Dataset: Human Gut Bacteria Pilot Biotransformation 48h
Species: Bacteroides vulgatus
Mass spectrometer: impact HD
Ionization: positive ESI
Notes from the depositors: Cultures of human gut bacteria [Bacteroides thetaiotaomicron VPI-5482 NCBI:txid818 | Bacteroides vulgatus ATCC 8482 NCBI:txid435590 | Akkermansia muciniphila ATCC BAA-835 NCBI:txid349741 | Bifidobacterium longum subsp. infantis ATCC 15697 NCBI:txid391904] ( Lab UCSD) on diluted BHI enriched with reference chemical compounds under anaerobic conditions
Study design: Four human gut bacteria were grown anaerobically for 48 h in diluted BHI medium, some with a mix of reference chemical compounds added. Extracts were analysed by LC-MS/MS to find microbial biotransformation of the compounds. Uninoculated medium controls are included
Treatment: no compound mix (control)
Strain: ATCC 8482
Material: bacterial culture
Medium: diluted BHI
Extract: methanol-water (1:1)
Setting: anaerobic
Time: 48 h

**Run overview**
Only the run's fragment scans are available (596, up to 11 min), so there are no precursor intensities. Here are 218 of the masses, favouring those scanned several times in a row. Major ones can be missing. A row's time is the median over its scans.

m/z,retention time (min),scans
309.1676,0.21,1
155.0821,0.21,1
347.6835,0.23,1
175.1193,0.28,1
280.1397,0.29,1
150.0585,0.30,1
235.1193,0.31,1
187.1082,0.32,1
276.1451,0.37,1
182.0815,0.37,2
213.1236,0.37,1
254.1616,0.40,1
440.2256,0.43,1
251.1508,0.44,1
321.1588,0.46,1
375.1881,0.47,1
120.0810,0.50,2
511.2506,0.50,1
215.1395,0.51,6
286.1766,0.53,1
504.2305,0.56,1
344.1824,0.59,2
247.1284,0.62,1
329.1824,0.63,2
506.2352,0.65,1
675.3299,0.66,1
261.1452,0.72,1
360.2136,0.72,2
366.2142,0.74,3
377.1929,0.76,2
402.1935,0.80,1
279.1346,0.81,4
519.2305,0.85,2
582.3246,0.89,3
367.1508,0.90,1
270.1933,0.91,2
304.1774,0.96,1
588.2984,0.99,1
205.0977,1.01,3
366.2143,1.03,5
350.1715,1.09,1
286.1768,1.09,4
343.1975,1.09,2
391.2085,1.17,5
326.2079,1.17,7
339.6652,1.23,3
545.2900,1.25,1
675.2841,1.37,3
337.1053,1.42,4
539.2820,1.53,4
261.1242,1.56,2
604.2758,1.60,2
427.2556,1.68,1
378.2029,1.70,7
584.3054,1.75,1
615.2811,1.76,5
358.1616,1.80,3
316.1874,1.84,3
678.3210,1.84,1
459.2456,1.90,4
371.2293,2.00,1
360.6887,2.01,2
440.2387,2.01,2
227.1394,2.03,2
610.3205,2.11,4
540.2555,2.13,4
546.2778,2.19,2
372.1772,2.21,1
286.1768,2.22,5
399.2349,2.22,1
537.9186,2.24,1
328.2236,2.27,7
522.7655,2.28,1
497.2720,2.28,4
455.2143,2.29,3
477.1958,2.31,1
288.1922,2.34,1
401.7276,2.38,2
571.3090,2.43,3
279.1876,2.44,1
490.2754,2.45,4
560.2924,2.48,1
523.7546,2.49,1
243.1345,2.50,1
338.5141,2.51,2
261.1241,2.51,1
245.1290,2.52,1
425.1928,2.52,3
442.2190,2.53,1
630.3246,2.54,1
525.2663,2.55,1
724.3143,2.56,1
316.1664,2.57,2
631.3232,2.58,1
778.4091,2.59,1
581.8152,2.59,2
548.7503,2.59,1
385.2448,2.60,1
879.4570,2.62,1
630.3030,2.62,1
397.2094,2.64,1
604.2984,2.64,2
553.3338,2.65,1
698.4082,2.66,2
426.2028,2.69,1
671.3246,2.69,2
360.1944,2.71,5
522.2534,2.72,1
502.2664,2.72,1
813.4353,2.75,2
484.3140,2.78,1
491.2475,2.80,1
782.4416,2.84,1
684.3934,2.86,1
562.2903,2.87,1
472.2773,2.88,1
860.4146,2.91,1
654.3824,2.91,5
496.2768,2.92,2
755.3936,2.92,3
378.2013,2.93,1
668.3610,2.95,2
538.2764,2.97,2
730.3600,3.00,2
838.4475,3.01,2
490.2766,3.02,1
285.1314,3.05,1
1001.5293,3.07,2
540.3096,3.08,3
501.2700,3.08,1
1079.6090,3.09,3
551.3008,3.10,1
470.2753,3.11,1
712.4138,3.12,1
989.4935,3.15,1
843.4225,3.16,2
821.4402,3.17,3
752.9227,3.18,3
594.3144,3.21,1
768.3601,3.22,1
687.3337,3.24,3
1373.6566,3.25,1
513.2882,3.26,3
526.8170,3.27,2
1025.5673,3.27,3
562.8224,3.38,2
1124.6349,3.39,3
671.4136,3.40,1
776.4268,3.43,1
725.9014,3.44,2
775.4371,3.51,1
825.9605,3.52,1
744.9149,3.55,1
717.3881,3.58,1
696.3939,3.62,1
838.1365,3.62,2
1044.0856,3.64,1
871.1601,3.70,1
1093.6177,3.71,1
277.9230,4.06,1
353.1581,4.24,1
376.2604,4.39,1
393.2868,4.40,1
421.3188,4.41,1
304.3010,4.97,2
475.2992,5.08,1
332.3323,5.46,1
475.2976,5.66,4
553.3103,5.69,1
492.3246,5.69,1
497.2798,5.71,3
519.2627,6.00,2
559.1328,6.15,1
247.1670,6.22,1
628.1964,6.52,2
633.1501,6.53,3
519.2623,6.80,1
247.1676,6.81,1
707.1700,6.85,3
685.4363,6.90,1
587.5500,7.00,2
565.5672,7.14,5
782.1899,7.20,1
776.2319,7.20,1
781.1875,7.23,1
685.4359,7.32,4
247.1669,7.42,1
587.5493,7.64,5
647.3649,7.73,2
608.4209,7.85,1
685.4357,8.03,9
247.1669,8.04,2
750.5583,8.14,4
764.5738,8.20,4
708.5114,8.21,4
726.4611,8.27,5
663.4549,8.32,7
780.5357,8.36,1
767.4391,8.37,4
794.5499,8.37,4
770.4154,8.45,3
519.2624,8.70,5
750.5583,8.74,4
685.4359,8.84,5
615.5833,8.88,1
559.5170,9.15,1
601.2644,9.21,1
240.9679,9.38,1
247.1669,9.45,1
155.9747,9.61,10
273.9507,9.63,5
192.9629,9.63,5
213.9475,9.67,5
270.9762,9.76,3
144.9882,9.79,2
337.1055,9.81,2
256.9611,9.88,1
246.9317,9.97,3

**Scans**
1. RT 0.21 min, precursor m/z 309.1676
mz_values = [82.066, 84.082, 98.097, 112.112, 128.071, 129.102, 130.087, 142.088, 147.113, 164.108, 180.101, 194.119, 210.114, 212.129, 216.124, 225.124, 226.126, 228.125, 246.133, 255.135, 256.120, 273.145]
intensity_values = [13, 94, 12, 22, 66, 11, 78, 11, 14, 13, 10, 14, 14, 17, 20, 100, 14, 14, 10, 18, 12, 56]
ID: Mass differences fit 2 H2O to 273.145, 3 H2O to 255.135. [M+H]+ of C12H24N2O7, probably fructosyl-lysine, NC(CCCCNCC(=O)C(O)C(O)C(O)CO)C(=O)O. (p = 0.78). Likely class: Carboxylic acids and derivatives.
Candidates for C12H24N2O7 [M+H]+, with the chance of each:
  78% fructosyl-lysine, NC(CCCCNCC(=O)C(O)C(O)C(O)CO)C(=O)O
  22% something else

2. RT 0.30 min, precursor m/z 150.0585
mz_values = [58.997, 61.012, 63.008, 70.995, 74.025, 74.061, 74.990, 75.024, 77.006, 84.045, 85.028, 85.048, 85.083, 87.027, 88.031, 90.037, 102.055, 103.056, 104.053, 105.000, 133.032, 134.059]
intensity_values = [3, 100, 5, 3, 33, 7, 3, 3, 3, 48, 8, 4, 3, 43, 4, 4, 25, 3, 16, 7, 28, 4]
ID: Mass differences fit NH3 to 133.032, CH2O2 to 104.053, CH4S to 102.055. C5H11NO2S, seen as [M+H]+; assigned to Methionine, CSCCC(N)C(=O)O. (p = 0.96). Likely class: Carboxylic acids and derivatives.
Candidates for C5H11NO2S [M+H]+, with the chance of each:
  96% Methionine, CSCCC(N)C(=O)O
  4% something else

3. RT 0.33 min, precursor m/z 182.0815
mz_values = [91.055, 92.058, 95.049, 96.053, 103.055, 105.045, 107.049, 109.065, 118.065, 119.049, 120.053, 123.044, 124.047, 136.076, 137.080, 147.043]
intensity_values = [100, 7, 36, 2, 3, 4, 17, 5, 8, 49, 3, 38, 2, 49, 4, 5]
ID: Level 2: Tyrosine | C9H11NO3 | [M+H]+ | NC(Cc1ccc(O)cc1)C(=O)O. (Organic acids and derivatives > Carboxylic acids and derivatives)

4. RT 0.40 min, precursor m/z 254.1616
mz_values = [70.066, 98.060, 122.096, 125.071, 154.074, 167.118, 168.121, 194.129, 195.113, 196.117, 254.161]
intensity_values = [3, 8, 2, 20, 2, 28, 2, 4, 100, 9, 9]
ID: [M+H]+ of C11H19N5O2; a weak lead is Verpacamide A, NC(N)=NCCCC1NC(=O)C2CCCN2C1=O or something close to it. (p = 0.68) Likely class: Carboxylic acids and derivatives.

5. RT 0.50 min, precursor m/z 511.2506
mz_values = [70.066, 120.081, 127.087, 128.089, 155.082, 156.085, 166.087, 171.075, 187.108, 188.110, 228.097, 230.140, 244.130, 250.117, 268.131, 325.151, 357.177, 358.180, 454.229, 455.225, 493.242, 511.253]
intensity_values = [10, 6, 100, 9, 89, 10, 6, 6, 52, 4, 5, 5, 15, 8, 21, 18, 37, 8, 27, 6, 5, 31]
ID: [M+H]+ of C22H34N6O8; a weak lead is CC(NC(=O)C1CCCN1C(=O)CNC(=O)C1CC(O)CN1C(=O)C1CCCN1C(=O)CN)C(=O)O or something close to it. (p = 0.61) Likely class: Polypeptides.

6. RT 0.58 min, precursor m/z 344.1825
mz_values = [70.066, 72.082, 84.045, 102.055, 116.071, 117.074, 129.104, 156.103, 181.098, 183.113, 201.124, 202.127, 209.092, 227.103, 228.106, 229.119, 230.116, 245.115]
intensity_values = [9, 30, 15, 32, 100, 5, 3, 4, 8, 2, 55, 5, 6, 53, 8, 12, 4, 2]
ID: [M+H]+ of C15H25N3O6; a weak lead is Glu-Val-Pro, CC(C)C(NC(=O)C(N)CCC(=O)O)C(=O)N1CCCC1C(=O)O or something close to it. (p = 0.57) Likely class: Carboxylic acids and derivatives.

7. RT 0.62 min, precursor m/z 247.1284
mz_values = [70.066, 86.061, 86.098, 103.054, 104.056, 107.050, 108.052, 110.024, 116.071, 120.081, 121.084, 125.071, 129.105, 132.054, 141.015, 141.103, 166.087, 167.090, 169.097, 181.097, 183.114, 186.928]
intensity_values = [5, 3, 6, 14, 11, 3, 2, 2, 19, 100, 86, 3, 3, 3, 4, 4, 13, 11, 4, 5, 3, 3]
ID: [M+H]+ of C10H18N2O5; a weak lead is aspartylleucine, CC(C)CC(NC(=O)C(N)CC(=O)O)C(=O)O or something close to it. (p = 0.51). Likely class: Carboxylic acids and derivatives.
Candidates for C10H18N2O5 [M+H]+, with the chance of each:
  24% aspartylleucine, CC(C)CC(NC(=O)C(N)CC(=O)O)C(=O)O
  76% something else

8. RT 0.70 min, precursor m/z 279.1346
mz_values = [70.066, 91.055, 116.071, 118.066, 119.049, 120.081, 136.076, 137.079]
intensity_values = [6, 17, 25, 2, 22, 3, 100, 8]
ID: tyrosyl-proline, C14H18N2O4, [M+H]+, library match (level 2). SMILES NC(Cc1ccc(O)cc1)C(=O)N1CCCC1C(=O)O. Compound class: Organic acids and derivatives / Carboxylic acids and derivatives.

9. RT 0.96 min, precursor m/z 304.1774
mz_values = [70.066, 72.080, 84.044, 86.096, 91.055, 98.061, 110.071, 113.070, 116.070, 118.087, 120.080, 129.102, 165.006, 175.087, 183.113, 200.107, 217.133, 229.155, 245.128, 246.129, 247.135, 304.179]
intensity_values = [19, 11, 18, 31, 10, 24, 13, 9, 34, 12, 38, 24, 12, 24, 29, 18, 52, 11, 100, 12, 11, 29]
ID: [M+H]+ of C15H21N5O2; probably N=C(N)NCCCC1NC(=O)C(Cc2ccccc2)NC1=O or a near isomer. (p = 0.72) Likely class: Carboxylic acids and derivatives.

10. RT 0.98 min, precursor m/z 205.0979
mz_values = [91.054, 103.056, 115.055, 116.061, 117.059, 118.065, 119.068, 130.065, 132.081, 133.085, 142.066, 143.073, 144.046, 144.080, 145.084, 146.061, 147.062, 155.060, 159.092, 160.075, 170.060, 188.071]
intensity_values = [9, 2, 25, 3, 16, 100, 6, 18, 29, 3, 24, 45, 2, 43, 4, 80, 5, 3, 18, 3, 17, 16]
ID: C11H12N2O2, seen as [M+H]+. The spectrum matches Tryptophan, NC(Cc1c[nH]c2ccccc12)C(=O)O (MSI level 2). Belongs to Organoheterocyclic compounds > Indoles and derivatives.

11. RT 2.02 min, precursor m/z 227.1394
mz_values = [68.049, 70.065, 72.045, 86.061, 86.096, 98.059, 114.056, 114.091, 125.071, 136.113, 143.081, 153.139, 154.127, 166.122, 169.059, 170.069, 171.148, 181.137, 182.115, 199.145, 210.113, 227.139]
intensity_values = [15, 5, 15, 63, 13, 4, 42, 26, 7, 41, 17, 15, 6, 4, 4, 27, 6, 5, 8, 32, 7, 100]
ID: Mass differences fit NH3 to 210.113, CO to 199.145, C2H2O3 to 153.139. [M+H]+ of C11H18N2O3; probably cyclo(L-Leu-L-4-Hyp), CC(C)CC1NC(=O)C2CC(O)CN2C1=O or a near isomer. (p = 0.75). Likely class: Carboxylic acids and derivatives.
Candidates for C11H18N2O3 [M+H]+, with the chance of each:
  47% cyclo(L-Leu-L-4-Hyp), CC(C)CC1NC(=O)C2CC(O)CN2C1=O
  4% CCC(C)C1NC(=O)C2CC(O)CN2C1=O
  4% CC(C)CC1NC(=O)C2C(O)CCN2C1=O
  45% something else

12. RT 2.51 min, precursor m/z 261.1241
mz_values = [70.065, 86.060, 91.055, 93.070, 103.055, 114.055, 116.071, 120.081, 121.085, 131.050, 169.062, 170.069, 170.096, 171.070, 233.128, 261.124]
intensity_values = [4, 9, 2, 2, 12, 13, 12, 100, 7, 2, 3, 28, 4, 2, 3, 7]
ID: Level 3: C14H16N2O3 | [M+H]+ | cyclo(Phe-4-Hyp) or isomer | O=C1NC(Cc2ccccc2)C(=O)N2CC(O)CC12. Belongs to Organic acids and derivatives > Carboxylic acids and derivatives.

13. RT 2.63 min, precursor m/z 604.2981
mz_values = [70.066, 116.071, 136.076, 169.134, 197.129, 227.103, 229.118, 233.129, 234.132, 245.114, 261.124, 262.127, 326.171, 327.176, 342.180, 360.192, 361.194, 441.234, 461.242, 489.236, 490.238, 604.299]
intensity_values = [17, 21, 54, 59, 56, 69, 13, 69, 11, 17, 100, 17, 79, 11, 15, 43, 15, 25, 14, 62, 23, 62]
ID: [M+H]+ of C29H41N5O9; probably beta-casochemotide-1, CC(C)C(NC(=O)C1CCCN1C(=O)C(N)Cc1ccc(O)cc1)C(=O)NC(CCC(=O)O)C(=O)N1CCCC1C(=O)O or a near isomer. (p = 0.73) Likely class: Polypeptides.

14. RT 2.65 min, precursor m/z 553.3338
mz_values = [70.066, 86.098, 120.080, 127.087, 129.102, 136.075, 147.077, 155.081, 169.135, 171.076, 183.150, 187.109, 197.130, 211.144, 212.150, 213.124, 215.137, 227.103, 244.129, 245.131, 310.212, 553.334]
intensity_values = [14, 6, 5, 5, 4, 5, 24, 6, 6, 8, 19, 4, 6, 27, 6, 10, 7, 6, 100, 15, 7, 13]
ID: [M+H]+ of C26H44N6O7; a weak lead is CC(C)CC(N)C(=O)N1CCCC1C(=O)NC(C(=O)N1CCCC1C(=O)NC(CCC(N)=O)C(=O)O)C(C)C or something close to it. (p = 0.51).
Candidates for C26H44N6O7 [M+H]+, with the chance of each:
  26% CC(C)CC(N)C(=O)N1CCCC1C(=O)NC(C(=O)N1CCCC1C(=O)NC(CCC(N)=O)C(=O)O)C(C)C
  4% CCC(C)C(N)C(=O)N1CCCC1C(=O)NC(C(=O)N1CCCC1C(=O)NC(CCC(N)=O)C(=O)O)C(C)C (in silico)
  70% something else

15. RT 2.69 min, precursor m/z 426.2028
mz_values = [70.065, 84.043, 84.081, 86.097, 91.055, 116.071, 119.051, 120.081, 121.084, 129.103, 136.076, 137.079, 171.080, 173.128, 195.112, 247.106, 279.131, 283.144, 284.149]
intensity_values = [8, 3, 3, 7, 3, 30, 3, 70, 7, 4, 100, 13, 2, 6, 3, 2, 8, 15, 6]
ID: [M+H]+ of C23H27N3O5; probably Phe-Tyr-Pro, NC(Cc1ccccc1)C(=O)NC(Cc1ccc(O)cc1)C(=O)N1CCCC1C(=O)O or a near isomer. (p = 0.73) Likely class: Carboxylic acids and derivatives.

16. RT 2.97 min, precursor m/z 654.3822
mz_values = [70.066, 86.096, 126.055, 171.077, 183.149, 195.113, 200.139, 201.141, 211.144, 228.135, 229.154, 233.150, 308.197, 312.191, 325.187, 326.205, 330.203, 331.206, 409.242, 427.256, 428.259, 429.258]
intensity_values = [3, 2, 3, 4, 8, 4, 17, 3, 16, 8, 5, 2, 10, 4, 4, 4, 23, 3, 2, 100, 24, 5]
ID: [M+H]+ of C30H51N7O9; a weak lead is CCC(C)C(NC(=O)C(N)CC(N)=O)C(=O)N1CCCC1C(=O)N1CCCC1C(=O)NC(CC(C)C)C(=O)NC(C(=O)O)C(C)O or something close to it. (p = 0.52). Likely class: Polypeptides.
Candidates for C30H51N7O9 [M+H]+, with the chance of each:
  37% CCC(C)C(NC(=O)C(N)CC(N)=O)C(=O)N1CCCC1C(=O)N1CCCC1C(=O)NC(CC(C)C)C(=O)NC(C(=O)O)C(C)O
  6% CC(C)CC(NC(=O)C1CCCN1C(=O)C1CCCN1C(=O)C(CC(C)C)NC(=O)C(N)CC(N)=O)C(=O)NC(C(=O)O)C(C)O
  57% something else

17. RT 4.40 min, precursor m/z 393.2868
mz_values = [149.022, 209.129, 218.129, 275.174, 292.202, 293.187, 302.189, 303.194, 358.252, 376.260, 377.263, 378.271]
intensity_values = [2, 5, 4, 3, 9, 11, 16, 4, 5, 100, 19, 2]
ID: Mass differences fit NH3 to 376.260. Tentatively CC(C)(C)C(=O)Nc1cc(NC(=O)C(C)(C)C)cc(NC(=O)C(C)(C)C)c1 (C21H33N3O3, [M+NH4]+). (p = 0.67). Likely class: Benzene and substituted derivatives.
Candidates for C21H33N3O3 [M+NH4]+, with the chance of each:
  67% CC(C)(C)C(=O)Nc1cc(NC(=O)C(C)(C)C)cc(NC(=O)C(C)(C)C)c1
  5% N-[3,5-bis(2-methylbutanoylamino)phenyl]-2-methylbutanamide, CCC(C)C(=O)Nc1cc(NC(=O)C(C)CC)cc(NC(=O)C(C)CC)c1
  28% something else

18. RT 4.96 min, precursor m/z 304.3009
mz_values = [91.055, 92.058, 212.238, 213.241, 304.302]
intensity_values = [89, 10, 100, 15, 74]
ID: Benzododecinium, CCCCCCCCCCCC[N+](C)(C)Cc1ccccc1 or a close isomer (C21H38N, [M]+). (p = 0.97) Likely class: Benzene and substituted derivatives.

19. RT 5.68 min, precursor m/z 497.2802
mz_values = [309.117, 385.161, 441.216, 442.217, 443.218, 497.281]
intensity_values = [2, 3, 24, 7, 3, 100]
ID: Tentatively Cc1c(C)c(S(=O)(=O)NC(N)=NCCCC(N)C(=O)OC(C)(C)C)c(C)c2c1OC(C)(C)CC2 (C24H40N4O5S, [M+H]+). A better scan would help confirm this. (p = 0.62).
Candidates for C24H40N4O5S [M+H]+, with the chance of each:
  62% Cc1c(C)c(S(=O)(=O)NC(N)=NCCCC(N)C(=O)OC(C)(C)C)c(C)c2c1OC(C)(C)CC2
  38% something else

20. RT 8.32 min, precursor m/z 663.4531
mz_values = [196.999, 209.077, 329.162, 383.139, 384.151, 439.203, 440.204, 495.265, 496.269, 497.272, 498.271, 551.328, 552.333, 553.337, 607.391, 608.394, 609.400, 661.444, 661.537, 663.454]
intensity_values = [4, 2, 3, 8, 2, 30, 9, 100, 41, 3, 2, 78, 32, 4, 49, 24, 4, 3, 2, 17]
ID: Putatively Tris(2,4-di-tert-butylphenyl)phosphate (C42H63O4P, [M+H]+): CC(C)(C)c1ccc(OP(=O)(Oc2ccc(C(C)(C)C)cc2C(C)(C)C)Oc2ccc(C(C)(C)C)cc2C(C)(C)C)c(C(C)(C)C)c1. Compound class: Organic acids and derivatives / Organic phosphoric acids and derivatives.

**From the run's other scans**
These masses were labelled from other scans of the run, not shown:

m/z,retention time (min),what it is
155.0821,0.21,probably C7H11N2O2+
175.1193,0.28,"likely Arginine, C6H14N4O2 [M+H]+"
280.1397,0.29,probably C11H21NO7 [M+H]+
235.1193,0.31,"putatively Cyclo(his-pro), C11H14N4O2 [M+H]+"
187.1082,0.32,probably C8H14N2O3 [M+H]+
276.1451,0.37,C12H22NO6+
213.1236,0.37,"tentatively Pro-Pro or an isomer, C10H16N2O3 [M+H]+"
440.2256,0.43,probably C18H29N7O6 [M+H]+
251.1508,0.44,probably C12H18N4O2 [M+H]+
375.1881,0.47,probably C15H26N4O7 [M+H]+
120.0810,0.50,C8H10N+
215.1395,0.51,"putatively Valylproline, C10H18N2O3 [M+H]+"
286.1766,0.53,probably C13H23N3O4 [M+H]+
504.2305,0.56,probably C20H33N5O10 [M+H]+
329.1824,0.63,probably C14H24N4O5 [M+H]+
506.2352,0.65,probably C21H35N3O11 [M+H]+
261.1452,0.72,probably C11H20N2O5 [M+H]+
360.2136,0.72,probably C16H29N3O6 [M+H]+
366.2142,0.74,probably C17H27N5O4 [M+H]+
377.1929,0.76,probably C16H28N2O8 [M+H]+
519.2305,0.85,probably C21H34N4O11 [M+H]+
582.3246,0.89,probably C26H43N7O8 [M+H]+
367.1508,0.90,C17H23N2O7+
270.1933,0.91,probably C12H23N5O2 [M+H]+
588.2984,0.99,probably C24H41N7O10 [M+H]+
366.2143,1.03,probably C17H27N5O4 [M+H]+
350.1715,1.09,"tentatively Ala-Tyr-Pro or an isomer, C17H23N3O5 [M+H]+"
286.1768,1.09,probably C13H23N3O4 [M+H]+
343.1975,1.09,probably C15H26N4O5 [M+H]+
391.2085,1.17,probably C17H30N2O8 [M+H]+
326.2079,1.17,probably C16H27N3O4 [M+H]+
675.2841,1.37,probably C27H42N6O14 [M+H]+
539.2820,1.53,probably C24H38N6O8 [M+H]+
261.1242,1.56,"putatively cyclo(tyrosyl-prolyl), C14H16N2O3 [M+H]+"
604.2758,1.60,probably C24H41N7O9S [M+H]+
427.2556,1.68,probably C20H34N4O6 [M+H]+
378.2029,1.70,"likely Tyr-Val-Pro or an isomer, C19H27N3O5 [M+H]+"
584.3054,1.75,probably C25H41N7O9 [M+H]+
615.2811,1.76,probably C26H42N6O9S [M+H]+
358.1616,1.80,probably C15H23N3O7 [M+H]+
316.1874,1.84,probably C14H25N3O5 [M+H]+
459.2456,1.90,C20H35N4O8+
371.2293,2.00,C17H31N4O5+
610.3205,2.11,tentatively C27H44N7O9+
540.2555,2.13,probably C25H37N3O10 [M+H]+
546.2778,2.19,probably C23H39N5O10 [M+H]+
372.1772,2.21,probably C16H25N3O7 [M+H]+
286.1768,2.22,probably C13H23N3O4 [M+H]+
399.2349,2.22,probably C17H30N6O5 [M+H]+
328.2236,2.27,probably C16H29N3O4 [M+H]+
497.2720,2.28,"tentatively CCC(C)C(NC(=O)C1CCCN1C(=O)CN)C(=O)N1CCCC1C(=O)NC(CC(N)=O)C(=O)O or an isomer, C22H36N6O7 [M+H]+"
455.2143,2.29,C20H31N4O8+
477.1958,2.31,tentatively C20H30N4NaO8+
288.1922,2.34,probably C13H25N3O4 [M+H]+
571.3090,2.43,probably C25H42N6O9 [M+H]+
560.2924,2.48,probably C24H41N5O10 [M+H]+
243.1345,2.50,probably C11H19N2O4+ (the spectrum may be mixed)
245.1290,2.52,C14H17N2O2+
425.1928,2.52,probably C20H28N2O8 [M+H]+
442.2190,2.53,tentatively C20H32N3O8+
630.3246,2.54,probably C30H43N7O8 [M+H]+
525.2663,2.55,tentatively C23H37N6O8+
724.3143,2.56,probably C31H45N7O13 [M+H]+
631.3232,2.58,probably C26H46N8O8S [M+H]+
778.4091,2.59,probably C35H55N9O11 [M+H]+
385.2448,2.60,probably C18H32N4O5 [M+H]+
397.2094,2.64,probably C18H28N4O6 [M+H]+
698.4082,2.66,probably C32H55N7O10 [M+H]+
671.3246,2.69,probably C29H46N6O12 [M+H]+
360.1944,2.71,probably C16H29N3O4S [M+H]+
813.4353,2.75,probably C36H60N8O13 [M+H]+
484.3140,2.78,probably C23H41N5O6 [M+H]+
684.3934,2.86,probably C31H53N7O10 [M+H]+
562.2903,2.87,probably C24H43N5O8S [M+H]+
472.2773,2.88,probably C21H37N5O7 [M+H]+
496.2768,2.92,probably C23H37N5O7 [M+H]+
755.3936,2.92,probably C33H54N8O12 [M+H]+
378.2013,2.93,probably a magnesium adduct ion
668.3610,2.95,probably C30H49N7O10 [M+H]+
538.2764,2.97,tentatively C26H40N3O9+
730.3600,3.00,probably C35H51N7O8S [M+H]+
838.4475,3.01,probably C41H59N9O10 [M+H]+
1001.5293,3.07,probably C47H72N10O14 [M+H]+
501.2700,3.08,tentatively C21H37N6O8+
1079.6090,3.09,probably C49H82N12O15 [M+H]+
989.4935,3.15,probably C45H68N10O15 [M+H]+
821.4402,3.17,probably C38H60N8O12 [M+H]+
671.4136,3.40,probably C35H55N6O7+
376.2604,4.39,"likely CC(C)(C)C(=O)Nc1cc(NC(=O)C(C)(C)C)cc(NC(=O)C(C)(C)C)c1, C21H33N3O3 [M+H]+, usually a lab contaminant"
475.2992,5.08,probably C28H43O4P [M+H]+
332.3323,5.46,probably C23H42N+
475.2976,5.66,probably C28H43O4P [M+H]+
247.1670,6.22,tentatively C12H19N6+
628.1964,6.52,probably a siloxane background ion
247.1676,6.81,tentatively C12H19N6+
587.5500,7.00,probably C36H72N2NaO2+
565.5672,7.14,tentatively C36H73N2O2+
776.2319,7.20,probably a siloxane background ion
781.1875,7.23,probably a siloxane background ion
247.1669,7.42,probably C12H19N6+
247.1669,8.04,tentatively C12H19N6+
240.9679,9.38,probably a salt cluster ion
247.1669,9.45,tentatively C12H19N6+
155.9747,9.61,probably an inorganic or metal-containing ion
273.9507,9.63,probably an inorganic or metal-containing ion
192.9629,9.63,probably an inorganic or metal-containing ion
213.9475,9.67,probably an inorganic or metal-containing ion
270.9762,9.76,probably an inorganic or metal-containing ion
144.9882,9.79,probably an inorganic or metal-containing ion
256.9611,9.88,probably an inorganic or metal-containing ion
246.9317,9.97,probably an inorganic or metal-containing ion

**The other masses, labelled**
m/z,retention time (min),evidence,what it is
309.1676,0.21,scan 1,"likely fructosyl-lysine, C12H24N2O7 [M+H]+"
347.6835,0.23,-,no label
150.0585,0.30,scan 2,"Methionine, C5H11NO2S [M+H]+"
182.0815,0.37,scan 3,"putatively Tyrosine, C9H11NO3 [M+H]+"
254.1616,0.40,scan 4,"tentatively Verpacamide A or an isomer, C11H19N5O2 [M+H]+"
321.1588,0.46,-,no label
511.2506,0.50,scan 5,"tentatively CC(NC(=O)C1CCCN1C(=O)CNC(=O)C1CC(O)CN1C(=O)C1CCCN1C(=O)CN)C(=O)O or an isomer, C22H34N6O8 [M+H]+"
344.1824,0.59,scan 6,"tentatively Glu-Val-Pro or an isomer, C15H25N3O6 [M+H]+"
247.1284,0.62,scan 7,"tentatively aspartylleucine or an isomer, C10H18N2O5 [M+H]+"
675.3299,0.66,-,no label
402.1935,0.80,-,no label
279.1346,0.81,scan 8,"putatively tyrosyl-proline, C14H18N2O4 [M+H]+"
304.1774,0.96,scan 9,"likely N=C(N)NCCCC1NC(=O)C(Cc2ccccc2)NC1=O or an isomer, C15H21N5O2 [M+H]+"
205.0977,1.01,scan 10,"putatively Tryptophan, C11H12N2O2 [M+H]+"
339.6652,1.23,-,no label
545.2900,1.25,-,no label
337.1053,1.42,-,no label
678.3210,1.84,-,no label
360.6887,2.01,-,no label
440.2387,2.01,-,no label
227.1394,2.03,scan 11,"likely cyclo(L-Leu-L-4-Hyp) or an isomer, C11H18N2O3 [M+H]+"
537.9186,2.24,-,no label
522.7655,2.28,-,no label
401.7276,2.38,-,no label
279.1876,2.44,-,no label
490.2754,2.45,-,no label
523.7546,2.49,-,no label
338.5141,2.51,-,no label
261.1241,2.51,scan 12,"tentatively cyclo(Phe-4-Hyp) or an isomer, C14H16N2O3 [M+H]+"
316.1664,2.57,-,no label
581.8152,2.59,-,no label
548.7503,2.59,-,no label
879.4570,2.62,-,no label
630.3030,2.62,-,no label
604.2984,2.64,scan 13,"likely beta-casochemotide-1 or an isomer, C29H41N5O9 [M+H]+"
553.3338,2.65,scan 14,"tentatively CC(C)CC(N)C(=O)N1CCCC1C(=O)NC(C(=O)N1CCCC1C(=O)NC(CCC(N)=O)C(=O)O)C(C)C or an isomer, C26H44N6O7 [M+H]+"
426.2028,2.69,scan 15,"likely Phe-Tyr-Pro or an isomer, C23H27N3O5 [M+H]+"
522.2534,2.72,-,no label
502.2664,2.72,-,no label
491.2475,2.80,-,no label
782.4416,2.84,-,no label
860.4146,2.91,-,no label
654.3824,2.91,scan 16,"tentatively CCC(C)C(NC(=O)C(N)CC(N)=O)C(=O)N1CCCC1C(=O)N1CCCC1C(=O)NC(CC(C)C)C(=O)NC(C(=O)O)C(C)O or an isomer, C30H51N7O9 [M+H]+"
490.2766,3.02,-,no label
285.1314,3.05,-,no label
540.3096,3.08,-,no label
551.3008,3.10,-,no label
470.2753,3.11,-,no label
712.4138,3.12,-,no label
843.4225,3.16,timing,probably [M+Na]+ of the molecule that gives 821.4402 (C38H60N8O12)
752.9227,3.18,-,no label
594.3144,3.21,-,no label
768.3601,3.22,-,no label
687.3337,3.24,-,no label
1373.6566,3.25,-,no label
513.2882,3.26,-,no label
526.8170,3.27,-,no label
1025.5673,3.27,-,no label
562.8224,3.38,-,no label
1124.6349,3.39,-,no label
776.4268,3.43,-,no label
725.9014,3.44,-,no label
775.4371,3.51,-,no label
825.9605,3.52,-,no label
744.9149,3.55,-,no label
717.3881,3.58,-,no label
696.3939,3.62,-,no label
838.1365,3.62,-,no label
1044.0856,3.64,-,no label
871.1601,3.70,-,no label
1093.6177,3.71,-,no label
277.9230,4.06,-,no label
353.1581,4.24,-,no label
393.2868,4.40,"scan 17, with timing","probably [M+NH4]+ of the molecule that gives 376.2604 (C21H33N3O3), usually a lab contaminant"
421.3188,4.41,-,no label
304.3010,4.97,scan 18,"Benzododecinium or an isomer, C21H38N [M]+, usually a lab contaminant"
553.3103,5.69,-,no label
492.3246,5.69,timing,probably [M+NH4]+ of the molecule that gives 475.2976 (C28H43O4P)
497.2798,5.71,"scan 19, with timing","tentatively Cc1c(C)c(S(=O)(=O)NC(N)=NCCCC(N)C(=O)OC(C)(C)C)c(C)c2c1OC(C)(C)CC2, C24H40N4O5S [M+H]+, though it may just be [M+Na]+ of the molecule that gives 475.2976 (C28H43O4P)"
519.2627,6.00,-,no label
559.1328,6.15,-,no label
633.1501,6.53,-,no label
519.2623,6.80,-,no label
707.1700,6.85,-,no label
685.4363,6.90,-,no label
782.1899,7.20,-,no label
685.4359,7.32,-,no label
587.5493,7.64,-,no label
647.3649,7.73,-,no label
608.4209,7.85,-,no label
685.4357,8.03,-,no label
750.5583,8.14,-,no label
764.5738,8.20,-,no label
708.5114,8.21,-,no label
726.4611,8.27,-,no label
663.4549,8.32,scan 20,"putatively Tris(2,4-di-tert-butylphenyl)phosphate, C42H63O4P [M+H]+, usually a lab contaminant"
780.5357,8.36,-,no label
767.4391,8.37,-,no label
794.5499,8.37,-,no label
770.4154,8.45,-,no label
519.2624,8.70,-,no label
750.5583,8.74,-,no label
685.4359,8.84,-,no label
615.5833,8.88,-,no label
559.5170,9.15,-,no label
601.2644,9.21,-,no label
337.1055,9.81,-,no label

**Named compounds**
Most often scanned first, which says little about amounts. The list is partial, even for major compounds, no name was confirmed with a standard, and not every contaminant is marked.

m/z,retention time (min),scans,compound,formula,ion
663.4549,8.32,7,"putatively Tris(2,4-di-tert-butylphenyl)phosphate, usually a lab contaminant",C42H63O4P,[M+H]+
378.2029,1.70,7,likely Tyr-Val-Pro or an isomer,C19H27N3O5,[M+H]+
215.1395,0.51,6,putatively Valylproline,C10H18N2O3,[M+H]+
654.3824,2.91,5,tentatively CCC(C)C(NC(=O)C(N)CC(N)=O)C(=O)N1CCCC1C(=O)N1CCCC1C(=O)NC(CC(C)C)C(=O)NC(C(=O)O)C(C)O or an isomer,C30H51N7O9,[M+H]+
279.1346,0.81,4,putatively tyrosyl-proline,C14H18N2O4,[M+H]+
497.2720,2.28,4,tentatively CCC(C)C(NC(=O)C1CCCN1C(=O)CN)C(=O)N1CCCC1C(=O)NC(CC(N)=O)C(=O)O or an isomer,C22H36N6O7,[M+H]+
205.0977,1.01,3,putatively Tryptophan,C11H12N2O2,[M+H]+
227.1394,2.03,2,likely cyclo(L-Leu-L-4-Hyp) or an isomer,C11H18N2O3,[M+H]+
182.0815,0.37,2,putatively Tyrosine,C9H11NO3,[M+H]+
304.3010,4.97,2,"Benzododecinium or an isomer, usually a lab contaminant",C21H38N,[M]+
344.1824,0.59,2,tentatively Glu-Val-Pro or an isomer,C15H25N3O6,[M+H]+
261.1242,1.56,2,putatively cyclo(tyrosyl-prolyl),C14H16N2O3,[M+H]+
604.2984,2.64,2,likely beta-casochemotide-1 or an isomer,C29H41N5O9,[M+H]+
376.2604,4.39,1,"likely CC(C)(C)C(=O)Nc1cc(NC(=O)C(C)(C)C)cc(NC(=O)C(C)(C)C)c1, usually a lab contaminant",C21H33N3O3,[M+H]+
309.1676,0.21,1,likely fructosyl-lysine,C12H24N2O7,[M+H]+
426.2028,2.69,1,likely Phe-Tyr-Pro or an isomer,C23H27N3O5,[M+H]+
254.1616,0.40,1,tentatively Verpacamide A or an isomer,C11H19N5O2,[M+H]+
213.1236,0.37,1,tentatively Pro-Pro or an isomer,C10H16N2O3,[M+H]+
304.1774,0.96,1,likely N=C(N)NCCCC1NC(=O)C(Cc2ccccc2)NC1=O or an isomer,C15H21N5O2,[M+H]+
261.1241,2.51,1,tentatively cyclo(Phe-4-Hyp) or an isomer,C14H16N2O3,[M+H]+
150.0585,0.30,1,Methionine,C5H11NO2S,[M+H]+
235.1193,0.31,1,putatively Cyclo(his-pro),C11H14N4O2,[M+H]+
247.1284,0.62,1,tentatively aspartylleucine or an isomer,C10H18N2O5,[M+H]+
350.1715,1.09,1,tentatively Ala-Tyr-Pro or an isomer,C17H23N3O5,[M+H]+
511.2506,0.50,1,tentatively CC(NC(=O)C1CCCN1C(=O)CNC(=O)C1CC(O)CN1C(=O)C1CCCN1C(=O)CN)C(=O)O or an isomer,C22H34N6O8,[M+H]+
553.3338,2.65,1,tentatively CC(C)CC(N)C(=O)N1CCCC1C(=O)NC(C(=O)N1CCCC1C(=O)NC(CCC(N)=O)C(=O)O)C(C)C or an isomer,C26H44N6O7,[M+H]+
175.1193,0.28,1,likely Arginine,C6H14N4O2,[M+H]+